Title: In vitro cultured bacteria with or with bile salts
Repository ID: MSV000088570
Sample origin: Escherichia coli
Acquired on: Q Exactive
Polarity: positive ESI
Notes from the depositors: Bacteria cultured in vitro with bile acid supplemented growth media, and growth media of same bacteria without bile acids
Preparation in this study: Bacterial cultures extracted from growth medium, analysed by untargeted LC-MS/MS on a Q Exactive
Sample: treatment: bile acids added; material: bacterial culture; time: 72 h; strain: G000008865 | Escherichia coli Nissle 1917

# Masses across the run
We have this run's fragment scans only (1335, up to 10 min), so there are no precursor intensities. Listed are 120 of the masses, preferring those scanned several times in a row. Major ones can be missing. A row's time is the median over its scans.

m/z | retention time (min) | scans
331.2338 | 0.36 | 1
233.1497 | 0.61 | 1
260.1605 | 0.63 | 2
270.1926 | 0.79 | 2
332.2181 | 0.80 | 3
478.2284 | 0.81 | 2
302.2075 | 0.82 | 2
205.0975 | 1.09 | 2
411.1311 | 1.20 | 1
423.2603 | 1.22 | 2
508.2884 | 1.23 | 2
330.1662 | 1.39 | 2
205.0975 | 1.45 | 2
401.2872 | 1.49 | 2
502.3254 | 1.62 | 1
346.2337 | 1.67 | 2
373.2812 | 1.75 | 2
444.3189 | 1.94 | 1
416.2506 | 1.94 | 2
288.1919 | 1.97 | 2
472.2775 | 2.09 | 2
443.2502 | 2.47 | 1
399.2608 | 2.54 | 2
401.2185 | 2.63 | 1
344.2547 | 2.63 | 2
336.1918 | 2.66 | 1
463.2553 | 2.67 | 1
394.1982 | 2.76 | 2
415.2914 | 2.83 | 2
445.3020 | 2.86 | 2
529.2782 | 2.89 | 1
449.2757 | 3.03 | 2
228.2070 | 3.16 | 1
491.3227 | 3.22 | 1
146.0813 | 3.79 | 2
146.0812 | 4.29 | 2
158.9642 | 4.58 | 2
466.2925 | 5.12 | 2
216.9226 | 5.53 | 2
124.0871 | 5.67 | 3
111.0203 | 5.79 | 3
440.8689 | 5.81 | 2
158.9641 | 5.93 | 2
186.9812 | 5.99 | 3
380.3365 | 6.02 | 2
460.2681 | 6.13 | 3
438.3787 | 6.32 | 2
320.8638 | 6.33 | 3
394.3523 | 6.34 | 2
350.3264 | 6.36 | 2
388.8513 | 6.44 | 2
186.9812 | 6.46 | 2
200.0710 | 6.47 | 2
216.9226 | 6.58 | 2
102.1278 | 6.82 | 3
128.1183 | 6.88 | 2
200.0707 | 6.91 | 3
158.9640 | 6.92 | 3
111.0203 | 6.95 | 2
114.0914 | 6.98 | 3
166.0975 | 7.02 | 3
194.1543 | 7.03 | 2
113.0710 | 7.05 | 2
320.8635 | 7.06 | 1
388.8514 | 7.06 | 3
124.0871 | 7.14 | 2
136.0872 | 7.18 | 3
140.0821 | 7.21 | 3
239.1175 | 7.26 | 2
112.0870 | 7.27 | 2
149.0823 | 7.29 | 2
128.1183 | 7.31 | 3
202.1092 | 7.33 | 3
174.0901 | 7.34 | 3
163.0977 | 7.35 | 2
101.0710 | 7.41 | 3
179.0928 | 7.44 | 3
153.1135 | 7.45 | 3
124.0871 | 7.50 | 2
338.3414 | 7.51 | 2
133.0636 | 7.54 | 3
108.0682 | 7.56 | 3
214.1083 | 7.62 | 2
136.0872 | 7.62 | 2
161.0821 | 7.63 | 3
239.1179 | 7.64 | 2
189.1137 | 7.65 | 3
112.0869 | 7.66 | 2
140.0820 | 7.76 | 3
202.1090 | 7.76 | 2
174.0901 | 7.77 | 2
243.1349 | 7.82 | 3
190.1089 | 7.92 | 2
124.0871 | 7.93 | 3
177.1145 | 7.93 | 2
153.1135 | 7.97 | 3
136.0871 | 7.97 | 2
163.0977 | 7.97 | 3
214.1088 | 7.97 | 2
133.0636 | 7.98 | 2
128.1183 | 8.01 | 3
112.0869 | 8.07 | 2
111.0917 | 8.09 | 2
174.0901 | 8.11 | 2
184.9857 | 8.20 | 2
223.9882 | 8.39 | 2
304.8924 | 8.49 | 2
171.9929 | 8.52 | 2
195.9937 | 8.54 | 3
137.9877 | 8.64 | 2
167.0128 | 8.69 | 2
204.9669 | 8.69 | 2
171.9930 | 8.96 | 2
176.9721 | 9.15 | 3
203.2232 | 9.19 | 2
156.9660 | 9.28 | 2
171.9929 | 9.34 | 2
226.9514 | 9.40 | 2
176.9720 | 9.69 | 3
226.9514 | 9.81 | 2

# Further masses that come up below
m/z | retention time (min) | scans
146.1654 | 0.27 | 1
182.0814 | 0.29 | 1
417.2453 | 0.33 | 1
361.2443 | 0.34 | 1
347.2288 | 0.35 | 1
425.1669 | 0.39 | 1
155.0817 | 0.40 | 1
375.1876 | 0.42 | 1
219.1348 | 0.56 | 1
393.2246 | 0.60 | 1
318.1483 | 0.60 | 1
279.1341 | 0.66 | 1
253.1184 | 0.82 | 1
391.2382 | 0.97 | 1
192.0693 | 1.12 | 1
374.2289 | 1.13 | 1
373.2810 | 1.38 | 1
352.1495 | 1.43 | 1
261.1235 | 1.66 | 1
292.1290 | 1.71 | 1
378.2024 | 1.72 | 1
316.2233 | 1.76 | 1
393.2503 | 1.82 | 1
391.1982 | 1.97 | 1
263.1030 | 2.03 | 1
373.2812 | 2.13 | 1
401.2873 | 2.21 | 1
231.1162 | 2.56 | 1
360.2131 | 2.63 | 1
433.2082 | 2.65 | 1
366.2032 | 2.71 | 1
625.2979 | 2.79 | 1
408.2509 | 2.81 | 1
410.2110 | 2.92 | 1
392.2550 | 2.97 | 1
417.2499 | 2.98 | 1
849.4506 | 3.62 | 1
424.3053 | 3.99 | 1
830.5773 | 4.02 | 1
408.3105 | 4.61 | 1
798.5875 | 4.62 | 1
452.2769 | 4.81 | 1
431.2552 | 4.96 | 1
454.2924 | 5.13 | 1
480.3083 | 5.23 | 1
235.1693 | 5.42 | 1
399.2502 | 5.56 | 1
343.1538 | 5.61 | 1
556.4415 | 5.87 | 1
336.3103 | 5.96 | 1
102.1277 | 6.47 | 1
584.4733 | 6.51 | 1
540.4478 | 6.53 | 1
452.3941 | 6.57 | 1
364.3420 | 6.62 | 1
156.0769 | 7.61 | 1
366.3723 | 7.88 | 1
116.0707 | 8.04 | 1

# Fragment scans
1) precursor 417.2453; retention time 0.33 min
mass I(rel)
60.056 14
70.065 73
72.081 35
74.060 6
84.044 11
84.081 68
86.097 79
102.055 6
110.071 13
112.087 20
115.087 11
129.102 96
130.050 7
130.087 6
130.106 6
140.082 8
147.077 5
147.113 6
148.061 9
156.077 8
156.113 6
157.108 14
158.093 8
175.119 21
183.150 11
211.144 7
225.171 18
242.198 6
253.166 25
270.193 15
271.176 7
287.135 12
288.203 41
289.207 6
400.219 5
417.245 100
Tentatively Ile-Arg-Glu, CCC(C)C(N)C(=O)NC(CCCN=C(N)N)C(=O)NC(CCC(=O)O)C(=O)O or a related isomer (C17H32N6O6, [M+H]+). Likely class: Polypeptides.
Annotated peaks:
  m/z 70.065 C4H8N+
  m/z 72.081 C4H10N+
  m/z 74.060 C3H8NO+
  m/z 84.044 C4H6NO+
  m/z 84.081 C5H10N+
  m/z 86.097 C5H12N+
  m/z 102.055 C4H8NO2+
  m/z 110.071 C5H8N3+
  m/z 112.087 C5H10N3+
  m/z 115.087 C5H11N2O+
  m/z 129.102 C6H13N2O+
  m/z 130.050 C5H8NO3+
  m/z 130.087 C6H12NO2+
  m/z 140.082 C6H10N3O+
  m/z 147.077 C5H11N2O3+
  m/z 147.113 C6H15N2O2+
  m/z 148.061 C5H10NO4+
  m/z 156.077 C6H10N3O2+
  m/z 156.113 C7H14N3O+
  m/z 157.108 C6H13N4O+
  m/z 158.093 C6H12N3O2+
  m/z 175.119 C6H15N4O2+
  m/z 183.150 C10H19N2O+
  m/z 211.144 C11H19N2O2+
  m/z 225.171 C11H21N4O+ loss of C6H12N2O5
  m/z 242.198 C11H24N5O+ loss of C6H9NO5
  m/z 270.193 C12H24N5O2+ loss of C5H9NO4
  m/z 271.176 C12H23N4O3+ loss of C5H10N2O3
  m/z 287.135 C11H19N4O5+ loss of C6H14N2O
  m/z 288.203 C12H26N5O3+ loss of C5H7NO3
  m/z 400.219 C17H30N5O6+ loss of NH3
  m/z 417.245 C17H33N6O6+ precursor

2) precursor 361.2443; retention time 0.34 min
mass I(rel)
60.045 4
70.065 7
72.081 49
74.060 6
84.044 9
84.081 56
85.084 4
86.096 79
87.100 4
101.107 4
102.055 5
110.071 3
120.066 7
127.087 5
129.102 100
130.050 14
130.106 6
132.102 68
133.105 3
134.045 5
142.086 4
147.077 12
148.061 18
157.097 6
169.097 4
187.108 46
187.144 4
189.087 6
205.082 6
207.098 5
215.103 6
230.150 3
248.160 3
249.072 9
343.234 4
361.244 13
Tentatively Lys-Ile-Thr, CCC(C)C(NC(=O)C(N)CCCCN)C(=O)NC(C(=O)O)C(C)O or a related isomer (C16H32N4O5, [M+H]+).
Annotated peaks:
  m/z 70.065 C4H8N+
  m/z 72.081 C4H10N+
  m/z 74.060 C3H8NO+
  m/z 84.044 C4H6NO+
  m/z 84.081 C5H10N+
  m/z 86.096 C5H12N+
  m/z 101.107 C5H13N2+
  m/z 102.055 C4H8NO2+
  m/z 120.066 C4H10NO3+
  m/z 127.087 C6H11N2O+
  m/z 129.102 C6H13N2O+
  m/z 130.050 C5H8NO3+
  m/z 132.102 C6H14NO2+
  m/z 134.045 C4H8NO4+
  m/z 142.086 C7H12NO2+
  m/z 147.077 C5H11N2O3+
  m/z 148.061 C5H10NO4+
  m/z 157.097 C7H13N2O2+
  m/z 169.097 C8H13N2O2+ loss of C8H20N2O3
  m/z 187.108 C8H15N2O3+ loss of C8H18N2O2
  m/z 187.144 C9H19N2O2+ loss of C7H14N2O3
  m/z 189.087 C7H13N2O4+ loss of C9H20N2O
  m/z 205.082 C7H13N2O5+ loss of C9H20N2
  m/z 207.098 C7H15N2O5+ loss of C9H18N2
  m/z 215.103 C9H15N2O4+ loss of C7H18N2O
  m/z 361.244 C16H33N4O5+ precursor

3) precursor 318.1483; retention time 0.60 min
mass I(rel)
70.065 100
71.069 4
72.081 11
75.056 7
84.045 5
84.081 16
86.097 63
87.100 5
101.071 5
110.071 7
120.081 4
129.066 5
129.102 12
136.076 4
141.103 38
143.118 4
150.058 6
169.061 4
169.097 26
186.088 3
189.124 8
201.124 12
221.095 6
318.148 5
Tentatively Pro-Ala-Met, CSCCC(NC(=O)C(C)NC(=O)C1CCCN1)C(=O)O or a related isomer (C13H23N3O4S, [M+H]+). Likely class: Carboxylic acids and derivatives.
Annotated peaks:
  m/z 70.065 C4H8N+
  m/z 72.081 C4H10N+
  m/z 75.056 C2H7N2O+
  m/z 84.045 C4H6NO+
  m/z 84.081 C5H10N+
  m/z 86.097 C5H12N+
  m/z 101.071 C4H9N2O+
  m/z 110.071 C5H8N3+
  m/z 120.081 C8H10N+ loss of C5H14N2O4S
  m/z 129.066 C5H9N2O2+ loss of C8H15NO2S
  m/z 129.102 C6H13N2O+ loss of C7H11NO3S
  m/z 136.076 C8H10NO+ loss of C5H14N2O3S
  m/z 141.103 C7H13N2O+ loss of C6H11NO3S
  m/z 150.058 C5H12NO2S+ loss of C8H12N2O2
  m/z 169.097 C8H13N2O2+ loss of C5H11NO2S
  m/z 189.124 C8H17N2O3+ loss of C5H7NOS
  m/z 201.124 C9H17N2O3+ loss of C4H7NOS
  m/z 221.095 C8H17N2O3S+ loss of C5H7NO
  m/z 318.148 C13H24N3O4S+ precursor

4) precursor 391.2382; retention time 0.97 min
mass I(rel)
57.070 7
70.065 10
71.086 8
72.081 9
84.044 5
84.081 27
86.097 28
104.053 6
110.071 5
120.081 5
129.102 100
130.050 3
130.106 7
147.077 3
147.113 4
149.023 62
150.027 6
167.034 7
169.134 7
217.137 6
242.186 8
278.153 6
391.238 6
Tentatively Leu-Lys-Met, CSCCC(NC(=O)C(CCCCN)NC(=O)C(N)CC(C)C)C(=O)O or a related isomer (C17H34N4O4S, [M+H]+). Likely class: Polypeptides.
Annotated peaks:
  m/z 57.070 C4H9+
  m/z 70.065 C4H8N+
  m/z 71.086 C5H11+
  m/z 72.081 C4H10N+
  m/z 84.044 C4H6NO+
  m/z 84.081 C5H10N+
  m/z 86.097 C5H12N+
  m/z 104.053 C4H10NS+
  m/z 110.071 C5H8N3+
  m/z 120.081 C8H10N+
  m/z 129.102 C6H13N2O+
  m/z 149.023 C8H5O3+
  m/z 167.034 C8H7O4+
  m/z 169.134 C9H17N2O+
  m/z 217.137 C10H21N2OS+ loss of C7H14N2O3
  m/z 242.186 C12H24N3O2+ loss of C5H11NO2S
  m/z 278.153 C11H24N3O3S+ loss of C6H11NO
  m/z 391.238 C17H35N4O4S+ precursor

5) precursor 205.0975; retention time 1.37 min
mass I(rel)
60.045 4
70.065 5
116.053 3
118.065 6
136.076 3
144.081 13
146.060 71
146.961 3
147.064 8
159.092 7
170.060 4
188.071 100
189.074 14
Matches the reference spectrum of Tryptophan. Formula C11H12N2O2, ion [M+H]+, structure NC(Cc1c[nH]c2ccccc12)C(=O)O. The isomer O=C(O)CNCc1c[nH]c2ccccc12 fits about as well.
Annotated peaks:
  m/z 118.065 C8H8N+ loss of C3H5NO2
  m/z 144.081 C10H10N+ loss of CH3NO2
  m/z 146.060 C9H8NO+ loss of C2H5NO
  m/z 159.092 C10H11N2+ loss of CH2O2
  m/z 170.060 C11H8NO+ loss of H2O + NH3
  m/z 188.071 C11H10NO2+ loss of NH3

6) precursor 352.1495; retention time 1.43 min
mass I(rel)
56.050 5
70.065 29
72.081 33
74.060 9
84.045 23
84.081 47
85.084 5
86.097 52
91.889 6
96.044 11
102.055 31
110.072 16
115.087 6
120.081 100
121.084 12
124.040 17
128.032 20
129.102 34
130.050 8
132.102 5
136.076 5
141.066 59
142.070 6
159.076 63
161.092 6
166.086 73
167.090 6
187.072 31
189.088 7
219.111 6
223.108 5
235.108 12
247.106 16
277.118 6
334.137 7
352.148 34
Tentatively Gly-Glu-Phe, NCC(=O)NC(CCC(=O)O)C(=O)NC(Cc1ccccc1)C(=O)O or a related isomer (C16H21N3O6, [M+H]+). Likely class: Carboxylic acids and derivatives.
Annotated peaks:
  m/z 56.050 C3H6N+
  m/z 70.065 C4H8N+
  m/z 72.081 C4H10N+
  m/z 74.060 C3H8NO+
  m/z 84.045 C4H6NO+
  m/z 84.081 C5H10N+
  m/z 86.097 C5H12N+
  m/z 96.044 C5H6NO+
  m/z 102.055 C4H8NO2+
  m/z 110.072 C5H8N3+
  m/z 115.087 C5H11N2O+
  m/z 120.081 C8H10N+
  m/z 124.040 C6H6NO2+
  m/z 129.102 C6H13N2O+
  m/z 130.050 C5H8NO3+
  m/z 132.102 C6H14NO2+
  m/z 136.076 C8H10NO+
  m/z 141.066 C6H9N2O2+
  m/z 159.076 C6H11N2O3+ loss of C10H11NO3
  m/z 161.092 C6H13N2O3+ loss of C10H9NO3
  m/z 166.086 C9H12NO2+ loss of C7H10N2O4
  m/z 187.072 C7H11N2O4+ loss of C9H11NO2
  m/z 189.088 C7H13N2O4+ loss of C9H9NO2
  m/z 223.108 C11H15N2O3+ loss of C5H7NO3
  m/z 235.108 C12H15N2O3+ loss of C4H7NO3
  m/z 277.118 C14H17N2O4+ loss of C2H5NO2
  m/z 352.148 C16H22N3O6+ precursor

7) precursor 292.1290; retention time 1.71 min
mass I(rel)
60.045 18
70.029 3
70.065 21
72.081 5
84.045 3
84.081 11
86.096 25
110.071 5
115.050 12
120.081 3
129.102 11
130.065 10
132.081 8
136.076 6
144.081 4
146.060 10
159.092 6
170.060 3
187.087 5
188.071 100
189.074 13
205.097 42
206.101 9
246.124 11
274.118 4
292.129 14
[M+H]+ of C14H17N3O4; probably NC(CO)C(=O)NC(Cc1c[nH]c2ccccc12)C(=O)O or a near isomer.
Annotated peaks:
  m/z 60.045 C2H6NO+
  m/z 70.065 C4H8N+
  m/z 72.081 C4H10N+
  m/z 84.081 C5H10N+
  m/z 86.096 C5H12N+
  m/z 110.071 C5H8N3+ loss of C9H10O4
  m/z 115.050 C4H7N2O2+ loss of C10H11NO2
  m/z 129.102 C6H13N2O+ loss of C8H5NO3
  m/z 130.065 C9H8N+ loss of C5H10N2O4
  m/z 132.081 C9H10N+ loss of C5H8N2O4
  m/z 136.076 C8H10NO+ loss of C6H8N2O3
  m/z 146.060 C9H8NO+ loss of C5H10N2O3
  m/z 159.092 C10H11N2+ loss of C4H7NO4
  m/z 187.087 C11H11N2O+ loss of C3H7NO3
  m/z 188.071 C11H10NO2+ loss of C3H8N2O2
  m/z 205.097 C11H13N2O2+ loss of C3H5NO2
  m/z 246.124 C13H16N3O2+ loss of CH2O2
  m/z 292.129 C14H18N3O4+ precursor

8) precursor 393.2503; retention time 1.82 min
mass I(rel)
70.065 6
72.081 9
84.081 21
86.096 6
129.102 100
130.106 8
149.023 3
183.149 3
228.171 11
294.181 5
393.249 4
Tentatively Val-Lys-Phe, CC(C)C(N)C(=O)NC(CCCCN)C(=O)NC(Cc1ccccc1)C(=O)O or a related isomer (C20H32N4O4, [M+H]+). Likely class: Polypeptides.
Annotated peaks:
  m/z 70.065 C4H8N+
  m/z 72.081 C4H10N+
  m/z 84.081 C5H10N+
  m/z 86.096 C5H12N+
  m/z 129.102 C6H13N2O+
  m/z 228.171 C11H22N3O2+ loss of C9H11NO2
  m/z 294.181 C15H24N3O3+ loss of C5H9NO
  m/z 393.249 C20H33N4O4+ precursor

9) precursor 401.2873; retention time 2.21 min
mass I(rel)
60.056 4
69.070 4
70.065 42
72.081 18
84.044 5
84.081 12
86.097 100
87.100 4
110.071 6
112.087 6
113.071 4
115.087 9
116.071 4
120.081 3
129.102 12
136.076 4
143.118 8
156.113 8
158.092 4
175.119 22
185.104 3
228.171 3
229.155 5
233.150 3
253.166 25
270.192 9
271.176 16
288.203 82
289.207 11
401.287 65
Tentatively Ile-Arg-Leu, CCC(C)C(N)C(=O)NC(CCCN=C(N)N)C(=O)NC(CC(C)C)C(=O)O or a related isomer (C18H36N6O4, [M+H]+). Likely class: Polypeptides.
Annotated peaks:
  m/z 69.070 C5H9+
  m/z 70.065 C4H8N+
  m/z 72.081 C4H10N+
  m/z 84.044 C4H6NO+
  m/z 84.081 C5H10N+
  m/z 86.097 C5H12N+
  m/z 110.071 C5H8N3+
  m/z 112.087 C5H10N3+
  m/z 113.071 C5H9N2O+
  m/z 115.087 C5H11N2O+
  m/z 129.102 C6H13N2O+
  m/z 143.118 C7H15N2O+
  m/z 156.113 C7H14N3O+
  m/z 158.092 C6H12N3O2+
  m/z 175.119 C6H15N4O2+
  m/z 229.155 C11H21N2O3+ loss of C7H16N4O
  m/z 253.166 C12H21N4O2+ loss of C6H16N2O2
  m/z 270.192 C12H24N5O2+ loss of C6H13NO2
  m/z 271.176 C12H23N4O3+ loss of C6H14N2O
  m/z 288.203 C12H26N5O3+ loss of C6H11NO
  m/z 401.287 C18H37N6O4+ precursor

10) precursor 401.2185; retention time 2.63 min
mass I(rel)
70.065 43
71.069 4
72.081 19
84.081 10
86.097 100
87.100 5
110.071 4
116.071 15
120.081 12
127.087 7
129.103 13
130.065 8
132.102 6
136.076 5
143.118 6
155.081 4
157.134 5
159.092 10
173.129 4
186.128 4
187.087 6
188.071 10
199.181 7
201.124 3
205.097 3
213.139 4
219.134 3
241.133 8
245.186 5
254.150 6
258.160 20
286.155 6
Tentatively CC(C)C(N)C(=O)NC(Cc1c[nH]c2ccccc12)C(=O)N1CCCC1C(=O)O or a related isomer (C21H28N4O4, [M+H]+). Likely class: Carboxylic acids and derivatives.
Annotated peaks:
  m/z 70.065 C4H8N+
  m/z 72.081 C4H10N+
  m/z 84.081 C5H10N+
  m/z 86.097 C5H12N+
  m/z 110.071 C5H8N3+
  m/z 116.071 C5H10NO2+
  m/z 120.081 C8H10N+
  m/z 127.087 C6H11N2O+
  m/z 129.103 C6H13N2O+
  m/z 130.065 C9H8N+
  m/z 132.102 C6H14NO2+
  m/z 136.076 C8H10NO+
  m/z 143.118 C7H15N2O+
  m/z 155.081 C7H11N2O2+
  m/z 157.134 C8H17N2O+
  m/z 159.092 C10H11N2+
  m/z 173.129 C8H17N2O2+
  m/z 187.087 C11H11N2O+
  m/z 188.071 C11H10NO2+
  m/z 199.181 C11H23N2O+
  m/z 241.133 C15H17N2O+ loss of C6H12N2O3
  m/z 254.150 C12H20N3O3+ loss of C9H9NO
  m/z 258.160 C15H20N3O+ loss of C6H9NO3
  m/z 286.155 C16H20N3O2+ loss of C5H9NO2
Ranked candidates for C21H28N4O4 [M+H]+:
  CC(C)C(N)C(=O)NC(Cc1c[nH]c2ccccc12)C(=O)N1CCCC1C(=O)O 14%
  something else 86%

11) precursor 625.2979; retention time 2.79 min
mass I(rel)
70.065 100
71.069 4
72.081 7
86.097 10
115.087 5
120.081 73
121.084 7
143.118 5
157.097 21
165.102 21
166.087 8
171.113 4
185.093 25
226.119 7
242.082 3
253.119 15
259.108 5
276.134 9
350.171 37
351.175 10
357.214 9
Tentatively NC(=O)CCC(NC(=O)C(N)Cc1ccccc1)C(=O)N1CCCC1C(=O)NC(CO)C(=O)NC(Cc1ccccc1)C(=O)O or a related isomer (C31H40N6O8, [M+H]+). Likely class: Carboxylic acids and derivatives.
Annotated peaks:
  m/z 70.065 C4H8N+
  m/z 72.081 C4H10N+
  m/z 86.097 C5H12N+
  m/z 115.087 C5H11N2O+
  m/z 120.081 C8H10N+
  m/z 143.118 C7H15N2O+
  m/z 157.097 C7H13N2O2+
  m/z 165.102 C9H13N2O+
  m/z 166.087 C9H12NO2+
  m/z 171.113 C8H15N2O2+
  m/z 185.093 C8H13N2O3+
  m/z 226.119 C10H16N3O3+
  m/z 253.119 C12H17N2O4+
  m/z 259.108 C14H15N2O3+
  m/z 276.134 C14H18N3O3+
  m/z 350.171 C17H24N3O5+
  m/z 357.214 C16H29N4O5+

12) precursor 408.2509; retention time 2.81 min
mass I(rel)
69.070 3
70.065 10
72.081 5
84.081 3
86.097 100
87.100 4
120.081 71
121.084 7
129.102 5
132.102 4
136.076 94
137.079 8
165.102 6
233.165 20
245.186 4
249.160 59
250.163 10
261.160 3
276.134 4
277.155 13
Tentatively Tyr-Leu-Ile, CCC(C)C(NC(=O)C(CC(C)C)NC(=O)C(N)Cc1ccc(O)cc1)C(=O)O or a related isomer (C21H33N3O5, [M+H]+).
Annotated peaks:
  m/z 70.065 C4H8N+
  m/z 72.081 C4H10N+
  m/z 86.097 C5H12N+
  m/z 120.081 C8H10N+
  m/z 129.102 C6H13N2O+
  m/z 132.102 C6H14NO2+
  m/z 136.076 C8H10NO+
  m/z 165.102 C9H13N2O+
  m/z 233.165 C14H21N2O+ loss of C7H13NO4
  m/z 249.160 C14H21N2O2+ loss of C7H13NO3
  m/z 276.134 C14H18N3O3+ loss of C7H16O2
  m/z 277.155 C15H21N2O3+ loss of C6H13NO2

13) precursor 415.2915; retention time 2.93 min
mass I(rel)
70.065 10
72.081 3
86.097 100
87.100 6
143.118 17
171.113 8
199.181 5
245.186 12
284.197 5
Tentatively CC(C)CC(NC(=O)C(CC(C)C)NC(=O)C(NC(=O)C(C)N)C(C)C)C(=O)O or a related isomer (C20H38N4O5, [M+H]+). Likely class: Polypeptides.
Annotated peaks:
  m/z 70.065 C4H8N+
  m/z 86.097 C5H12N+
  m/z 143.118 C7H15N2O+
  m/z 171.113 C8H15N2O2+
  m/z 199.181 C11H23N2O+
  m/z 245.186 C12H25N2O3+ loss of C8H14N2O2
  m/z 284.197 C14H26N3O3+ loss of C6H13NO2

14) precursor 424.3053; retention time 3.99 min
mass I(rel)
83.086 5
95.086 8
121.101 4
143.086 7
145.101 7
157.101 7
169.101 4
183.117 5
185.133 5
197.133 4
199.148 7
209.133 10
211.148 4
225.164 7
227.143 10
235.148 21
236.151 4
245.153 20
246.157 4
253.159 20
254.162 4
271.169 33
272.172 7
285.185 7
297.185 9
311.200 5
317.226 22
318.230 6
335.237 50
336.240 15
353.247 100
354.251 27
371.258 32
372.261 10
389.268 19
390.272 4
Tentatively 7-Ketodeoxycholic acid, CC(CCC(=O)O)C1CCC2C3C(=O)CC4CC(O)CCC4(C)C3CC(O)C12C (C24H38O5, [M+NH4]+). Likely class: Steroids and steroid derivatives.
Annotated peaks:
  m/z 83.086 C6H11+
  m/z 95.086 C7H11+
  m/z 121.101 C9H13+
  m/z 143.086 C11H11+
  m/z 145.101 C11H13+
  m/z 157.101 C12H13+
  m/z 183.117 C14H15+
  m/z 185.133 C14H17+
  m/z 199.148 C15H19+
  m/z 209.133 C16H17+
  m/z 211.148 C16H19+
  m/z 225.164 C17H21+
  m/z 227.143 C16H19O+
  m/z 311.200 C21H27O2+
  m/z 335.237 C24H31O+
  m/z 353.247 C24H33O2+
  m/z 371.258 C24H35O3+ loss of 2 H2O + NH3
  m/z 389.268 C24H37O4+ loss of H2O + NH3
Ranked candidates for C24H38O5 [M+NH4]+:
  7-Ketodeoxycholic acid, CC(CCC(=O)O)C1CCC2C3C(=O)CC4CC(O)CCC4(C)C3CC(O)C12C 67%
  something else 33%

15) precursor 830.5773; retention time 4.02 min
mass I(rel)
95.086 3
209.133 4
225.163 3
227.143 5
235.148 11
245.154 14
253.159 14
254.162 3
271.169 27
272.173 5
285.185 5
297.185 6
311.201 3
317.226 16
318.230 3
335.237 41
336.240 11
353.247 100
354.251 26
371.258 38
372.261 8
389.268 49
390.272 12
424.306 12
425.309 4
Appears at about the same time as scan 14, and the two masses fit one molecule, C24H38O5, as [M+NH4]+ there and [2M+NH4]+ here. Without that clue: [2M+NH4]+ of C24H38O5; probably 3-Dehydrocholic acid, CC(CCC(=O)O)C1CCC2C3C(O)CC4CC(=O)CCC4(C)C3CC(O)C12C or a near isomer. Likely class: Steroids and steroid derivatives. Another ion of the same compound would help confirm this.
Annotated peaks:
  m/z 209.133 C16H17+
  m/z 227.143 C16H19O+
  m/z 235.148 C18H19+
  m/z 245.154 C16H21O2+
  m/z 253.159 C18H21O+
  m/z 271.169 C18H23O2+
  m/z 285.185 C19H25O2+
  m/z 297.185 C20H25O2+
  m/z 317.226 C24H29+
  m/z 335.237 C24H31O+
  m/z 353.247 C24H33O2+
  m/z 371.258 C24H35O3+
  m/z 389.268 C24H37O4+
  m/z 424.306 C24H42NO5+

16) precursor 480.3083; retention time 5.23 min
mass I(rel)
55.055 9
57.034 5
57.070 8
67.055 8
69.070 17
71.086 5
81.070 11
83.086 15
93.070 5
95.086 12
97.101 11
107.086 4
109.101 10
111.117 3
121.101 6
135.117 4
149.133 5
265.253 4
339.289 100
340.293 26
Level 3: LPE 18:1 | C23H46NO7P | [M+H]+.
Annotated peaks:
  m/z 55.055 C4H7+
  m/z 57.034 C3H5O+
  m/z 57.070 C4H9+
  m/z 67.055 C5H7+
  m/z 69.070 C5H9+
  m/z 71.086 C5H11+
  m/z 81.070 C6H9+
  m/z 83.086 C6H11+
  m/z 93.070 C7H9+
  m/z 95.086 C7H11+
  m/z 97.101 C7H13+
  m/z 107.086 C8H11+
  m/z 109.101 C8H13+
  m/z 121.101 C9H13+
  m/z 135.117 C10H15+
  m/z 149.133 C11H17+
  m/z 339.289 C21H39O3+ loss of C2H8NO4P

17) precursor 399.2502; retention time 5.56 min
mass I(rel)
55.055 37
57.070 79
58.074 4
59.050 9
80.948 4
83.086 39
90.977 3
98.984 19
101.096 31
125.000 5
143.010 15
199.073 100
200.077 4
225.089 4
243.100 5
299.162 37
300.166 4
Best structure, with high confidence: Tri(butoxyethyl)phosphate, CCCCOCCOP(=O)(OCCOCCCC)OCCOCCCC (C18H39O7P, [M+H]+). Likely class: Organic phosphoric acids and derivatives.
Annotated peaks:
  m/z 55.055 C4H7+
  m/z 57.070 C4H9+ from *CCCC
  m/z 59.050 C3H7O+
  m/z 83.086 C6H11+
  m/z 98.984 H4O4P+
  m/z 101.096 C6H13O+ from *CCOCCCC
  m/z 125.000 C2H6O4P+
  m/z 143.010 C2H8O5P+
  m/z 199.073 C6H16O5P+
  m/z 243.100 C8H20O6P+ loss of C10H20O
  m/z 299.162 C12H28O6P+ from *OP(=O)(OCCOCCCC)OCCOCCCC
Ranked candidates for C18H39O7P [M+H]+:
  Tri(butoxyethyl)phosphate, CCCCOCCOP(=O)(OCCOCCCC)OCCOCCCC 96%
  something else 4%

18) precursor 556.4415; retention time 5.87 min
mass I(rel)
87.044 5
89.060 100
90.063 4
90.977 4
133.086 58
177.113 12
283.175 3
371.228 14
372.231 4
[M+NH4]+ of C28H58O9; probably Octaethylene glycol monododecyl ether, CCCCCCCCCCCCOCCOCCOCCOCCOCCOCCOCCOCCO or a near isomer. Likely class: Organooxygen compounds.
Annotated peaks:
  m/z 87.044 C4H7O2+
  m/z 89.060 C4H9O2+
  m/z 133.086 C6H13O3+
  m/z 177.113 C8H17O4+
  m/z 371.228 C16H35O9+ loss of C12H27N

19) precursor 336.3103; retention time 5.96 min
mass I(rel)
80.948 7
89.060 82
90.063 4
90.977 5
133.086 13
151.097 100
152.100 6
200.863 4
[M+NH4]+ of C18H38O4; probably Triethylene Glycol Monododecyl Ether, CCCCCCCCCCCCOCCOCCOCCO or a near isomer.
Annotated peaks:
  m/z 151.097 C6H15O4+ loss of C12H27N

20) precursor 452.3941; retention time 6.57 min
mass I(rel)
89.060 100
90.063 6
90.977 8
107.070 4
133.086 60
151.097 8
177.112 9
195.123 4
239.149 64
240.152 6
[M+NH4]+ of C24H50O6; probably CCCCCCCCCCCCCCOCCOCCOCCOCCOCCO or a near isomer. Likely class: Organooxygen compounds.
Annotated peaks:
  m/z 151.097 C6H15O4+
  m/z 195.123 C8H19O5+
  m/z 239.149 C10H23O6+

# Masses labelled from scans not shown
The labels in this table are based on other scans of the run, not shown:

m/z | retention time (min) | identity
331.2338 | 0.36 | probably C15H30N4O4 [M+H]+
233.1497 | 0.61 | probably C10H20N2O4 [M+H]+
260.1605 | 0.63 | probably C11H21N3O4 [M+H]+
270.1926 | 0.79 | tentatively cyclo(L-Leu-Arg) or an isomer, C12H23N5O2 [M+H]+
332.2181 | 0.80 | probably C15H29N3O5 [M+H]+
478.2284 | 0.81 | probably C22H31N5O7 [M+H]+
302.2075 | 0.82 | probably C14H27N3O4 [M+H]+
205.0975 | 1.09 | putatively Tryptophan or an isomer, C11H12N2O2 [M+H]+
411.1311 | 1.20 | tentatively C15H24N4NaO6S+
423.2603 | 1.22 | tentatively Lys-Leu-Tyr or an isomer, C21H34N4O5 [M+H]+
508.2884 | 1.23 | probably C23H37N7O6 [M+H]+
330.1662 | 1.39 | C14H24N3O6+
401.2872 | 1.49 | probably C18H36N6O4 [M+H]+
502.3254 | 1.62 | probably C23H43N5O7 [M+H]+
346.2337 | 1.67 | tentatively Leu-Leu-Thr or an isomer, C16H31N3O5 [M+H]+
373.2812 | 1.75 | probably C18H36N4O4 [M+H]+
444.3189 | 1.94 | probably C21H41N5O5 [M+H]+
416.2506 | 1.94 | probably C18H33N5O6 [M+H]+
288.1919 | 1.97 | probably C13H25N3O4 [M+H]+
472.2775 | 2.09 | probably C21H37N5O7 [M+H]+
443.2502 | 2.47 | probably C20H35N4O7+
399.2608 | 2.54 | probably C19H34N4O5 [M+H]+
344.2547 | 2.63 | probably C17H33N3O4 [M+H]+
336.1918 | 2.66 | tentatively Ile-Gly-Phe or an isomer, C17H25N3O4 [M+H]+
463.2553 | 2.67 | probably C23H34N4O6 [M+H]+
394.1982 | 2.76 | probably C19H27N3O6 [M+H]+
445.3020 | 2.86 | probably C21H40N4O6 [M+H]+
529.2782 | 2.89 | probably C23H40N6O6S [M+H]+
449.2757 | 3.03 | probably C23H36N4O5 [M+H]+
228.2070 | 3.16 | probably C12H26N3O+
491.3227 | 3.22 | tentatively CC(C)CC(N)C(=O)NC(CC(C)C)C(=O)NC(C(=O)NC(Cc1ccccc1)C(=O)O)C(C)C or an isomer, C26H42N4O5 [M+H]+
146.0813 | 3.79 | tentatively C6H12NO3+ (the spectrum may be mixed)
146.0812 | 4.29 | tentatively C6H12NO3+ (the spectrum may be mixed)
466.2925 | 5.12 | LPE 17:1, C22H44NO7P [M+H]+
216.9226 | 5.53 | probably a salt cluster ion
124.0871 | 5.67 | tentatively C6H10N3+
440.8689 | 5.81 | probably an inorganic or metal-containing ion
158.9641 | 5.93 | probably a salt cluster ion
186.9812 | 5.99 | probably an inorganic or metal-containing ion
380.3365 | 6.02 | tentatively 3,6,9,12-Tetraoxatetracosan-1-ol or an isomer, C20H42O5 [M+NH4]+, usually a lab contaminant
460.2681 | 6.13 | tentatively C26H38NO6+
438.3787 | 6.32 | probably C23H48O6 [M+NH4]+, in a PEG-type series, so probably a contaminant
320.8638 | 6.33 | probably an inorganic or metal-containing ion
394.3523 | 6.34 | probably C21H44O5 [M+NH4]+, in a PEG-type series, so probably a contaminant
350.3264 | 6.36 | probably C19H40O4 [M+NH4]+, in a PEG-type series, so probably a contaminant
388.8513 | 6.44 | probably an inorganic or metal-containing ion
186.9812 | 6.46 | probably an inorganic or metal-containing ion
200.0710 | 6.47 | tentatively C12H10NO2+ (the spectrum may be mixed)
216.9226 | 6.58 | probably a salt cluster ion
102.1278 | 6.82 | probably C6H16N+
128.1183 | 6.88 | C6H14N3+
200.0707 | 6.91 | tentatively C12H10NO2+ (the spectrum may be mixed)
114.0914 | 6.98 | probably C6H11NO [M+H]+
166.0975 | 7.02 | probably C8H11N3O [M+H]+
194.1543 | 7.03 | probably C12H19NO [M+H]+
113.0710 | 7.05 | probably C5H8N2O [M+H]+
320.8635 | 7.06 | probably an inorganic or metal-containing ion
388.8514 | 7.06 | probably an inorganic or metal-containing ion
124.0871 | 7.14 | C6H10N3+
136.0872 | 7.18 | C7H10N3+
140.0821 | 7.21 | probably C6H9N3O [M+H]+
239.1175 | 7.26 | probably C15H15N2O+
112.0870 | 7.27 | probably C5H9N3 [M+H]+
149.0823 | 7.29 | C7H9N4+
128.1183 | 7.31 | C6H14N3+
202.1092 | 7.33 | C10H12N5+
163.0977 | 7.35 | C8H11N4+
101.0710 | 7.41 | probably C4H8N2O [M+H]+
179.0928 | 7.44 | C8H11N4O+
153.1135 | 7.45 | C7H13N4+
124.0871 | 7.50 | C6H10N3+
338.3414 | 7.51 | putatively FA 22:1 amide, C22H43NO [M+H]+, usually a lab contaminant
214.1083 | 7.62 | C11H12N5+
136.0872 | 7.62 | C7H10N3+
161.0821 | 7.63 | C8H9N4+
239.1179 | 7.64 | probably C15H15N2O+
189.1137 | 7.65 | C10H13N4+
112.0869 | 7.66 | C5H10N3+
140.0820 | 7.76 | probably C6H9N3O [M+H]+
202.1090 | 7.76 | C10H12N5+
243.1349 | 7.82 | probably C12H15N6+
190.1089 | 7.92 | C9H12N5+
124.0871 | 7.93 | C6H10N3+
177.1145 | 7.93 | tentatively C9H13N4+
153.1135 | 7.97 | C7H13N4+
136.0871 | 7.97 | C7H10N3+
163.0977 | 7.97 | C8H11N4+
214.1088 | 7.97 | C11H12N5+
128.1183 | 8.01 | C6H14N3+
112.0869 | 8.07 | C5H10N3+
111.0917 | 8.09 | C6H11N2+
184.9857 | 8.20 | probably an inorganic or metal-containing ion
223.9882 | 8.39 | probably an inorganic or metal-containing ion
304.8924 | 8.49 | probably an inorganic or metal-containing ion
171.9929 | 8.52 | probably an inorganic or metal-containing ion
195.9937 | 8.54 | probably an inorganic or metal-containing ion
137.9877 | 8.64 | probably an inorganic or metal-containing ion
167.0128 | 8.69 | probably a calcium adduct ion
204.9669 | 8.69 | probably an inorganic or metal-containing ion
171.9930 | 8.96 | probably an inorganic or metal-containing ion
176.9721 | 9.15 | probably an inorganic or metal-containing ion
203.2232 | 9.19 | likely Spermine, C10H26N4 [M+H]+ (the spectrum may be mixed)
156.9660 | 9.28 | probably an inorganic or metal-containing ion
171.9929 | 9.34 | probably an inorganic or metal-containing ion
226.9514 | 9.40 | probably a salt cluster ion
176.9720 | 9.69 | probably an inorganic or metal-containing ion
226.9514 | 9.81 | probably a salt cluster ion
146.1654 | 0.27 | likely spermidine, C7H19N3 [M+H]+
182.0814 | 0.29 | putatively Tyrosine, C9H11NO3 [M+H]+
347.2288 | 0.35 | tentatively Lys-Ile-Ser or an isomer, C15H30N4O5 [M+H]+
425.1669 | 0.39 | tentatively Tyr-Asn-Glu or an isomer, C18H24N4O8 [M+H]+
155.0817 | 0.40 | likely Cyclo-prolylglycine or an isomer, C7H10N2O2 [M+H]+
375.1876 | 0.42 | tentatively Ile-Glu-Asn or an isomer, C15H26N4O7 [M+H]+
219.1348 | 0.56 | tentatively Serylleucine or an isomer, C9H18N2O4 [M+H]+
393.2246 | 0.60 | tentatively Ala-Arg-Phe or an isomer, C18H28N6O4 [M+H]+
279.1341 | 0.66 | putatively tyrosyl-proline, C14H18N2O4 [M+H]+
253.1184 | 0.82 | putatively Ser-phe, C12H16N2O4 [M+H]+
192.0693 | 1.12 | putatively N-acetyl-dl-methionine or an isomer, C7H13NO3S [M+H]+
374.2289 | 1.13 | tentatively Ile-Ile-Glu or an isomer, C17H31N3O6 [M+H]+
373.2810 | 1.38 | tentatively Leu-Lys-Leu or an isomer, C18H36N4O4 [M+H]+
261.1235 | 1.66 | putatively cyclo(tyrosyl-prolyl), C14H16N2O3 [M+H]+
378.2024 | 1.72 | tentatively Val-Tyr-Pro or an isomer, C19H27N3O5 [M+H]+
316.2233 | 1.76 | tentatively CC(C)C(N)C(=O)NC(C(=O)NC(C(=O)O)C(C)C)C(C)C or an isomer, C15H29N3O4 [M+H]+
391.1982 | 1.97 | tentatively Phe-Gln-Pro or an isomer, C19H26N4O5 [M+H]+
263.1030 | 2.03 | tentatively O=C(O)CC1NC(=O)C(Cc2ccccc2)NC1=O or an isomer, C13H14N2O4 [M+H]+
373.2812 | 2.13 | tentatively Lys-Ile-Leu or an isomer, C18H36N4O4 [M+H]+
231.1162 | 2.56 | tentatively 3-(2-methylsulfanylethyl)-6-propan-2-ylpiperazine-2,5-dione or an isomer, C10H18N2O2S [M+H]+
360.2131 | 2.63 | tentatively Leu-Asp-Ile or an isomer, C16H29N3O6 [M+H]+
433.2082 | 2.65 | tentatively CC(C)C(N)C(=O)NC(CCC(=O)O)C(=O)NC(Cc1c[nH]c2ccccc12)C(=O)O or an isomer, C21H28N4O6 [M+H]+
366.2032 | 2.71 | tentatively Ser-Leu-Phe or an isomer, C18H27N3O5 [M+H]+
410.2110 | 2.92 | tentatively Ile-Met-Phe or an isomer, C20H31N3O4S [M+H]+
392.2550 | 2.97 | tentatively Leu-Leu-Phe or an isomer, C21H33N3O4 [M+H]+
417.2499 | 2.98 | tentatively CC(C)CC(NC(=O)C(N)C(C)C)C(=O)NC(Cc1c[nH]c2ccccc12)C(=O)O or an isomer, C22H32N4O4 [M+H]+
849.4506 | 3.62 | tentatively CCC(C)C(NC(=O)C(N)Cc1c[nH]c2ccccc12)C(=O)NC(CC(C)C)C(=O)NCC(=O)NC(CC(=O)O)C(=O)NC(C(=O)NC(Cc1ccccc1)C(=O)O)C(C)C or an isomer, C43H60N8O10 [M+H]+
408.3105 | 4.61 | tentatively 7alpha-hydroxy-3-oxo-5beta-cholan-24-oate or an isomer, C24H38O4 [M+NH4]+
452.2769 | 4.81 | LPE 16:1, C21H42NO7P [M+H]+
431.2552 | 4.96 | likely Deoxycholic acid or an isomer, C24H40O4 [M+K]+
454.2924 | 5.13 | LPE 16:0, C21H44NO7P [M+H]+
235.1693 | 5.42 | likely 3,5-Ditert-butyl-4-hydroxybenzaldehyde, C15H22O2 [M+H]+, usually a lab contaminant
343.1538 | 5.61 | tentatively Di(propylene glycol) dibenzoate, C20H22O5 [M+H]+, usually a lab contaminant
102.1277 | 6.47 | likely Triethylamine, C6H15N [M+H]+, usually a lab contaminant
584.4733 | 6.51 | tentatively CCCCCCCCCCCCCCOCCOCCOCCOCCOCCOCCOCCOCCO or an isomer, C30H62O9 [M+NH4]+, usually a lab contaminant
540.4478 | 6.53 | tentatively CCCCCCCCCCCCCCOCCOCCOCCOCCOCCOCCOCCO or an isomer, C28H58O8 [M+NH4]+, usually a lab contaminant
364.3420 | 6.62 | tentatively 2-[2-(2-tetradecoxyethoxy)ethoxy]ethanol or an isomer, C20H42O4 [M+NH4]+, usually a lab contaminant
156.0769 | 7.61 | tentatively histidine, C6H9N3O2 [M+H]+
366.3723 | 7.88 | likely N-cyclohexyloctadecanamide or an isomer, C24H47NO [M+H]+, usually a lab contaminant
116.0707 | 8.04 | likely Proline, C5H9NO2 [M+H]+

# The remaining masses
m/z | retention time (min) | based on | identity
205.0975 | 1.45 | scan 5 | putatively Tryptophan or an isomer, C11H12N2O2 [M+H]+
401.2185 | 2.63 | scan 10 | tentatively CC(C)C(N)C(=O)NC(Cc1c[nH]c2ccccc12)C(=O)N1CCCC1C(=O)O or an isomer, C21H28N4O4 [M+H]+
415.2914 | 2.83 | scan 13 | tentatively CC(C)CC(NC(=O)C(CC(C)C)NC(=O)C(NC(=O)C(C)N)C(C)C)C(=O)O or an isomer, C20H38N4O5 [M+H]+
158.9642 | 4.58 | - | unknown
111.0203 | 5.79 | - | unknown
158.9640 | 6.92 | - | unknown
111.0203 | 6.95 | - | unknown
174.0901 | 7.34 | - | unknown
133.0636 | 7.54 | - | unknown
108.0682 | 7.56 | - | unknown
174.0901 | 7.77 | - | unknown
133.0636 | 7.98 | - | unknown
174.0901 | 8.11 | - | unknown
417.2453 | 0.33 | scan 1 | tentatively Ile-Arg-Glu or an isomer, C17H32N6O6 [M+H]+
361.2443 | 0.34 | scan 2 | tentatively Lys-Ile-Thr or an isomer, C16H32N4O5 [M+H]+
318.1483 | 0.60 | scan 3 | tentatively Pro-Ala-Met or an isomer, C13H23N3O4S [M+H]+
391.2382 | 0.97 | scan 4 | tentatively Leu-Lys-Met or an isomer, C17H34N4O4S [M+H]+
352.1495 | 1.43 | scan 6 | tentatively Gly-Glu-Phe or an isomer, C16H21N3O6 [M+H]+
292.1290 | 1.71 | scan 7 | likely NC(CO)C(=O)NC(Cc1c[nH]c2ccccc12)C(=O)O or an isomer, C14H17N3O4 [M+H]+
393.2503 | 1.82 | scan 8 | tentatively Val-Lys-Phe or an isomer, C20H32N4O4 [M+H]+
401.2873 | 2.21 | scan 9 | tentatively Ile-Arg-Leu or an isomer, C18H36N6O4 [M+H]+
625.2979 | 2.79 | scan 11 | tentatively NC(=O)CCC(NC(=O)C(N)Cc1ccccc1)C(=O)N1CCCC1C(=O)NC(CO)C(=O)NC(Cc1ccccc1)C(=O)O or an isomer, C31H40N6O8 [M+H]+
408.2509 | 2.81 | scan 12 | tentatively Tyr-Leu-Ile or an isomer, C21H33N3O5 [M+H]+
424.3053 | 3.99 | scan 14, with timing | tentatively 7-Ketodeoxycholic acid, C24H38O5 [M+NH4]+, though it may just be [M+NH4]+ of the molecule that gives 830.5773 (likely 3-Dehydrocholic acid or an isomer)
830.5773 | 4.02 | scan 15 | likely 3-Dehydrocholic acid or an isomer, C24H38O5 [2M+NH4]+
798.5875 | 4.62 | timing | probably [2M+NH4]+ of the molecule that gives 408.3105 (tentatively 7alpha-hydroxy-3-oxo-5beta-cholan-24-oate or an isomer)
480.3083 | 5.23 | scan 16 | LPE 18:1, C23H46NO7P [M+H]+
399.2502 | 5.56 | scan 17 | Tri(butoxyethyl)phosphate, C18H39O7P [M+H]+, usually a lab contaminant
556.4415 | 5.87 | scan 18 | likely Octaethylene glycol monododecyl ether or an isomer, C28H58O9 [M+NH4]+, usually a lab contaminant
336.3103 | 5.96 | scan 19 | likely Triethylene Glycol Monododecyl Ether or an isomer, C18H38O4 [M+NH4]+, usually a lab contaminant
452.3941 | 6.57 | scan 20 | likely CCCCCCCCCCCCCCOCCOCCOCCOCCOCCO or an isomer, C24H50O6 [M+NH4]+, usually a lab contaminant

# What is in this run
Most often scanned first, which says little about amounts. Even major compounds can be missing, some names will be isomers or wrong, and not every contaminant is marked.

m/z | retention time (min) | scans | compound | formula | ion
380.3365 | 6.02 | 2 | tentatively 3,6,9,12-Tetraoxatetracosan-1-ol or an isomer, usually a lab contaminant | C20H42O5 | [M+NH4]+
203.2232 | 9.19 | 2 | likely Spermine (the spectrum may be mixed) | C10H26N4 | [M+H]+
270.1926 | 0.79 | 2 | tentatively cyclo(L-Leu-Arg) or an isomer | C12H23N5O2 | [M+H]+
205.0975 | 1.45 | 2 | putatively Tryptophan or an isomer | C11H12N2O2 | [M+H]+
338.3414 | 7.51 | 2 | putatively FA 22:1 amide, usually a lab contaminant | C22H43NO | [M+H]+
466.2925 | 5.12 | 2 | LPE 17:1 | C22H44NO7P | [M+H]+
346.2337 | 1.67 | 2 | tentatively Leu-Leu-Thr or an isomer | C16H31N3O5 | [M+H]+
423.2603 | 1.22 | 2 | tentatively Lys-Leu-Tyr or an isomer | C21H34N4O5 | [M+H]+
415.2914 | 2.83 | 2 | tentatively CC(C)CC(NC(=O)C(CC(C)C)NC(=O)C(NC(=O)C(C)N)C(C)C)C(=O)O or an isomer | C20H38N4O5 | [M+H]+
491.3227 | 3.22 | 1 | tentatively CC(C)CC(N)C(=O)NC(CC(C)C)C(=O)NC(C(=O)NC(Cc1ccccc1)C(=O)O)C(C)C or an isomer | C26H42N4O5 | [M+H]+
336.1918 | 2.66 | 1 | tentatively Ile-Gly-Phe or an isomer | C17H25N3O4 | [M+H]+
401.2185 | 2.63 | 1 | tentatively CC(C)C(N)C(=O)NC(Cc1c[nH]c2ccccc12)C(=O)N1CCCC1C(=O)O or an isomer | C21H28N4O4 | [M+H]+
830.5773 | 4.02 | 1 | likely 3-Dehydrocholic acid or an isomer | C24H38O5 | [2M+NH4]+
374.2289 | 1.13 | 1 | tentatively Ile-Ile-Glu or an isomer | C17H31N3O6 | [M+H]+
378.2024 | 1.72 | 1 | tentatively Val-Tyr-Pro or an isomer | C19H27N3O5 | [M+H]+
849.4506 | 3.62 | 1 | tentatively CCC(C)C(NC(=O)C(N)Cc1c[nH]c2ccccc12)C(=O)NC(CC(C)C)C(=O)NCC(=O)NC(CC(=O)O)C(=O)NC(C(=O)NC(Cc1ccccc1)C(=O)O)C(C)C or an isomer | C43H60N8O10 | [M+H]+
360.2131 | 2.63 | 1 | tentatively Leu-Asp-Ile or an isomer | C16H29N3O6 | [M+H]+
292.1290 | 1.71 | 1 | likely NC(CO)C(=O)NC(Cc1c[nH]c2ccccc12)C(=O)O or an isomer | C14H17N3O4 | [M+H]+
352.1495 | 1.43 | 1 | tentatively Gly-Glu-Phe or an isomer | C16H21N3O6 | [M+H]+
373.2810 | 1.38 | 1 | tentatively Leu-Lys-Leu or an isomer | C18H36N4O4 | [M+H]+
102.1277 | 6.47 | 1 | likely Triethylamine, usually a lab contaminant | C6H15N | [M+H]+
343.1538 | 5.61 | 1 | tentatively Di(propylene glycol) dibenzoate, usually a lab contaminant | C20H22O5 | [M+H]+
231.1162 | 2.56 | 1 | tentatively 3-(2-methylsulfanylethyl)-6-propan-2-ylpiperazine-2,5-dione or an isomer | C10H18N2O2S | [M+H]+
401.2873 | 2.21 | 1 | tentatively Ile-Arg-Leu or an isomer | C18H36N6O4 | [M+H]+
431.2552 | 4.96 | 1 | likely Deoxycholic acid or an isomer | C24H40O4 | [M+K]+
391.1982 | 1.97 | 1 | tentatively Phe-Gln-Pro or an isomer | C19H26N4O5 | [M+H]+
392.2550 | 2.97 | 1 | tentatively Leu-Leu-Phe or an isomer | C21H33N3O4 | [M+H]+
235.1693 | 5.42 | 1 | likely 3,5-Ditert-butyl-4-hydroxybenzaldehyde, usually a lab contaminant | C15H22O2 | [M+H]+
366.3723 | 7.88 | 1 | likely N-cyclohexyloctadecanamide or an isomer, usually a lab contaminant | C24H47NO | [M+H]+
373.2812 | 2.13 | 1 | tentatively Lys-Ile-Leu or an isomer | C18H36N4O4 | [M+H]+
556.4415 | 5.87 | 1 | likely Octaethylene glycol monododecyl ether or an isomer, usually a lab contaminant | C28H58O9 | [M+NH4]+
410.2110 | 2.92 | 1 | tentatively Ile-Met-Phe or an isomer | C20H31N3O4S | [M+H]+
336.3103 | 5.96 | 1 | likely Triethylene Glycol Monododecyl Ether or an isomer, usually a lab contaminant | C18H38O4 | [M+NH4]+
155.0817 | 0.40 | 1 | likely Cyclo-prolylglycine or an isomer | C7H10N2O2 | [M+H]+
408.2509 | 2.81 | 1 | tentatively Tyr-Leu-Ile or an isomer | C21H33N3O5 | [M+H]+
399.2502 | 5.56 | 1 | Tri(butoxyethyl)phosphate, usually a lab contaminant | C18H39O7P | [M+H]+
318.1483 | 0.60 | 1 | tentatively Pro-Ala-Met or an isomer | C13H23N3O4S | [M+H]+
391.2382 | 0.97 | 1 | tentatively Leu-Lys-Met or an isomer | C17H34N4O4S | [M+H]+
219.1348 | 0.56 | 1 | tentatively Serylleucine or an isomer | C9H18N2O4 | [M+H]+
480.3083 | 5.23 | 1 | LPE 18:1 | C23H46NO7P | [M+H]+
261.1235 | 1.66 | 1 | putatively cyclo(tyrosyl-prolyl) | C14H16N2O3 | [M+H]+
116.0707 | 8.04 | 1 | likely Proline | C5H9NO2 | [M+H]+
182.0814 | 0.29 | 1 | putatively Tyrosine | C9H11NO3 | [M+H]+
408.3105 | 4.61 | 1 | tentatively 7alpha-hydroxy-3-oxo-5beta-cholan-24-oate or an isomer | C24H38O4 | [M+NH4]+
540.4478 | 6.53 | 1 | tentatively CCCCCCCCCCCCCCOCCOCCOCCOCCOCCOCCOCCO or an isomer, usually a lab contaminant | C28H58O8 | [M+NH4]+
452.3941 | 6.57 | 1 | likely CCCCCCCCCCCCCCOCCOCCOCCOCCOCCO or an isomer, usually a lab contaminant | C24H50O6 | [M+NH4]+
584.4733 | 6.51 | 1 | tentatively CCCCCCCCCCCCCCOCCOCCOCCOCCOCCOCCOCCOCCO or an isomer, usually a lab contaminant | C30H62O9 | [M+NH4]+
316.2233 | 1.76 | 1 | tentatively CC(C)C(N)C(=O)NC(C(=O)NC(C(=O)O)C(C)C)C(C)C or an isomer | C15H29N3O4 | [M+H]+
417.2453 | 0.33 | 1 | tentatively Ile-Arg-Glu or an isomer | C17H32N6O6 | [M+H]+
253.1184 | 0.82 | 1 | putatively Ser-phe | C12H16N2O4 | [M+H]+
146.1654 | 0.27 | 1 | likely spermidine | C7H19N3 | [M+H]+
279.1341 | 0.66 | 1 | putatively tyrosyl-proline | C14H18N2O4 | [M+H]+
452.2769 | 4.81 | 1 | LPE 16:1 | C21H42NO7P | [M+H]+
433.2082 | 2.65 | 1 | tentatively CC(C)C(N)C(=O)NC(CCC(=O)O)C(=O)NC(Cc1c[nH]c2ccccc12)C(=O)O or an isomer | C21H28N4O6 | [M+H]+
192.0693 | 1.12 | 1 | putatively N-acetyl-dl-methionine or an isomer | C7H13NO3S | [M+H]+
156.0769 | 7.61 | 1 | tentatively histidine | C6H9N3O2 | [M+H]+
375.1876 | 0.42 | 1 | tentatively Ile-Glu-Asn or an isomer | C15H26N4O7 | [M+H]+
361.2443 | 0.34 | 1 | tentatively Lys-Ile-Thr or an isomer | C16H32N4O5 | [M+H]+
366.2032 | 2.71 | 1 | tentatively Ser-Leu-Phe or an isomer | C18H27N3O5 | [M+H]+
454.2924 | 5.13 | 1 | LPE 16:0 | C21H44NO7P | [M+H]+
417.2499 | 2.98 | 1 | tentatively CC(C)CC(NC(=O)C(N)C(C)C)C(=O)NC(Cc1c[nH]c2ccccc12)C(=O)O or an isomer | C22H32N4O4 | [M+H]+
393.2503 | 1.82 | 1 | tentatively Val-Lys-Phe or an isomer | C20H32N4O4 | [M+H]+
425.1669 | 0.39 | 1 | tentatively Tyr-Asn-Glu or an isomer | C18H24N4O8 | [M+H]+
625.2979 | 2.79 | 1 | tentatively NC(=O)CCC(NC(=O)C(N)Cc1ccccc1)C(=O)N1CCCC1C(=O)NC(CO)C(=O)NC(Cc1ccccc1)C(=O)O or an isomer | C31H40N6O8 | [M+H]+
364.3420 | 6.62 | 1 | tentatively 2-[2-(2-tetradecoxyethoxy)ethoxy]ethanol or an isomer, usually a lab contaminant | C20H42O4 | [M+NH4]+
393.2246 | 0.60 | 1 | tentatively Ala-Arg-Phe or an isomer | C18H28N6O4 | [M+H]+
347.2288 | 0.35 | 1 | tentatively Lys-Ile-Ser or an isomer | C15H30N4O5 | [M+H]+
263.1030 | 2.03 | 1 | tentatively O=C(O)CC1NC(=O)C(Cc2ccccc2)NC1=O or an isomer | C13H14N2O4 | [M+H]+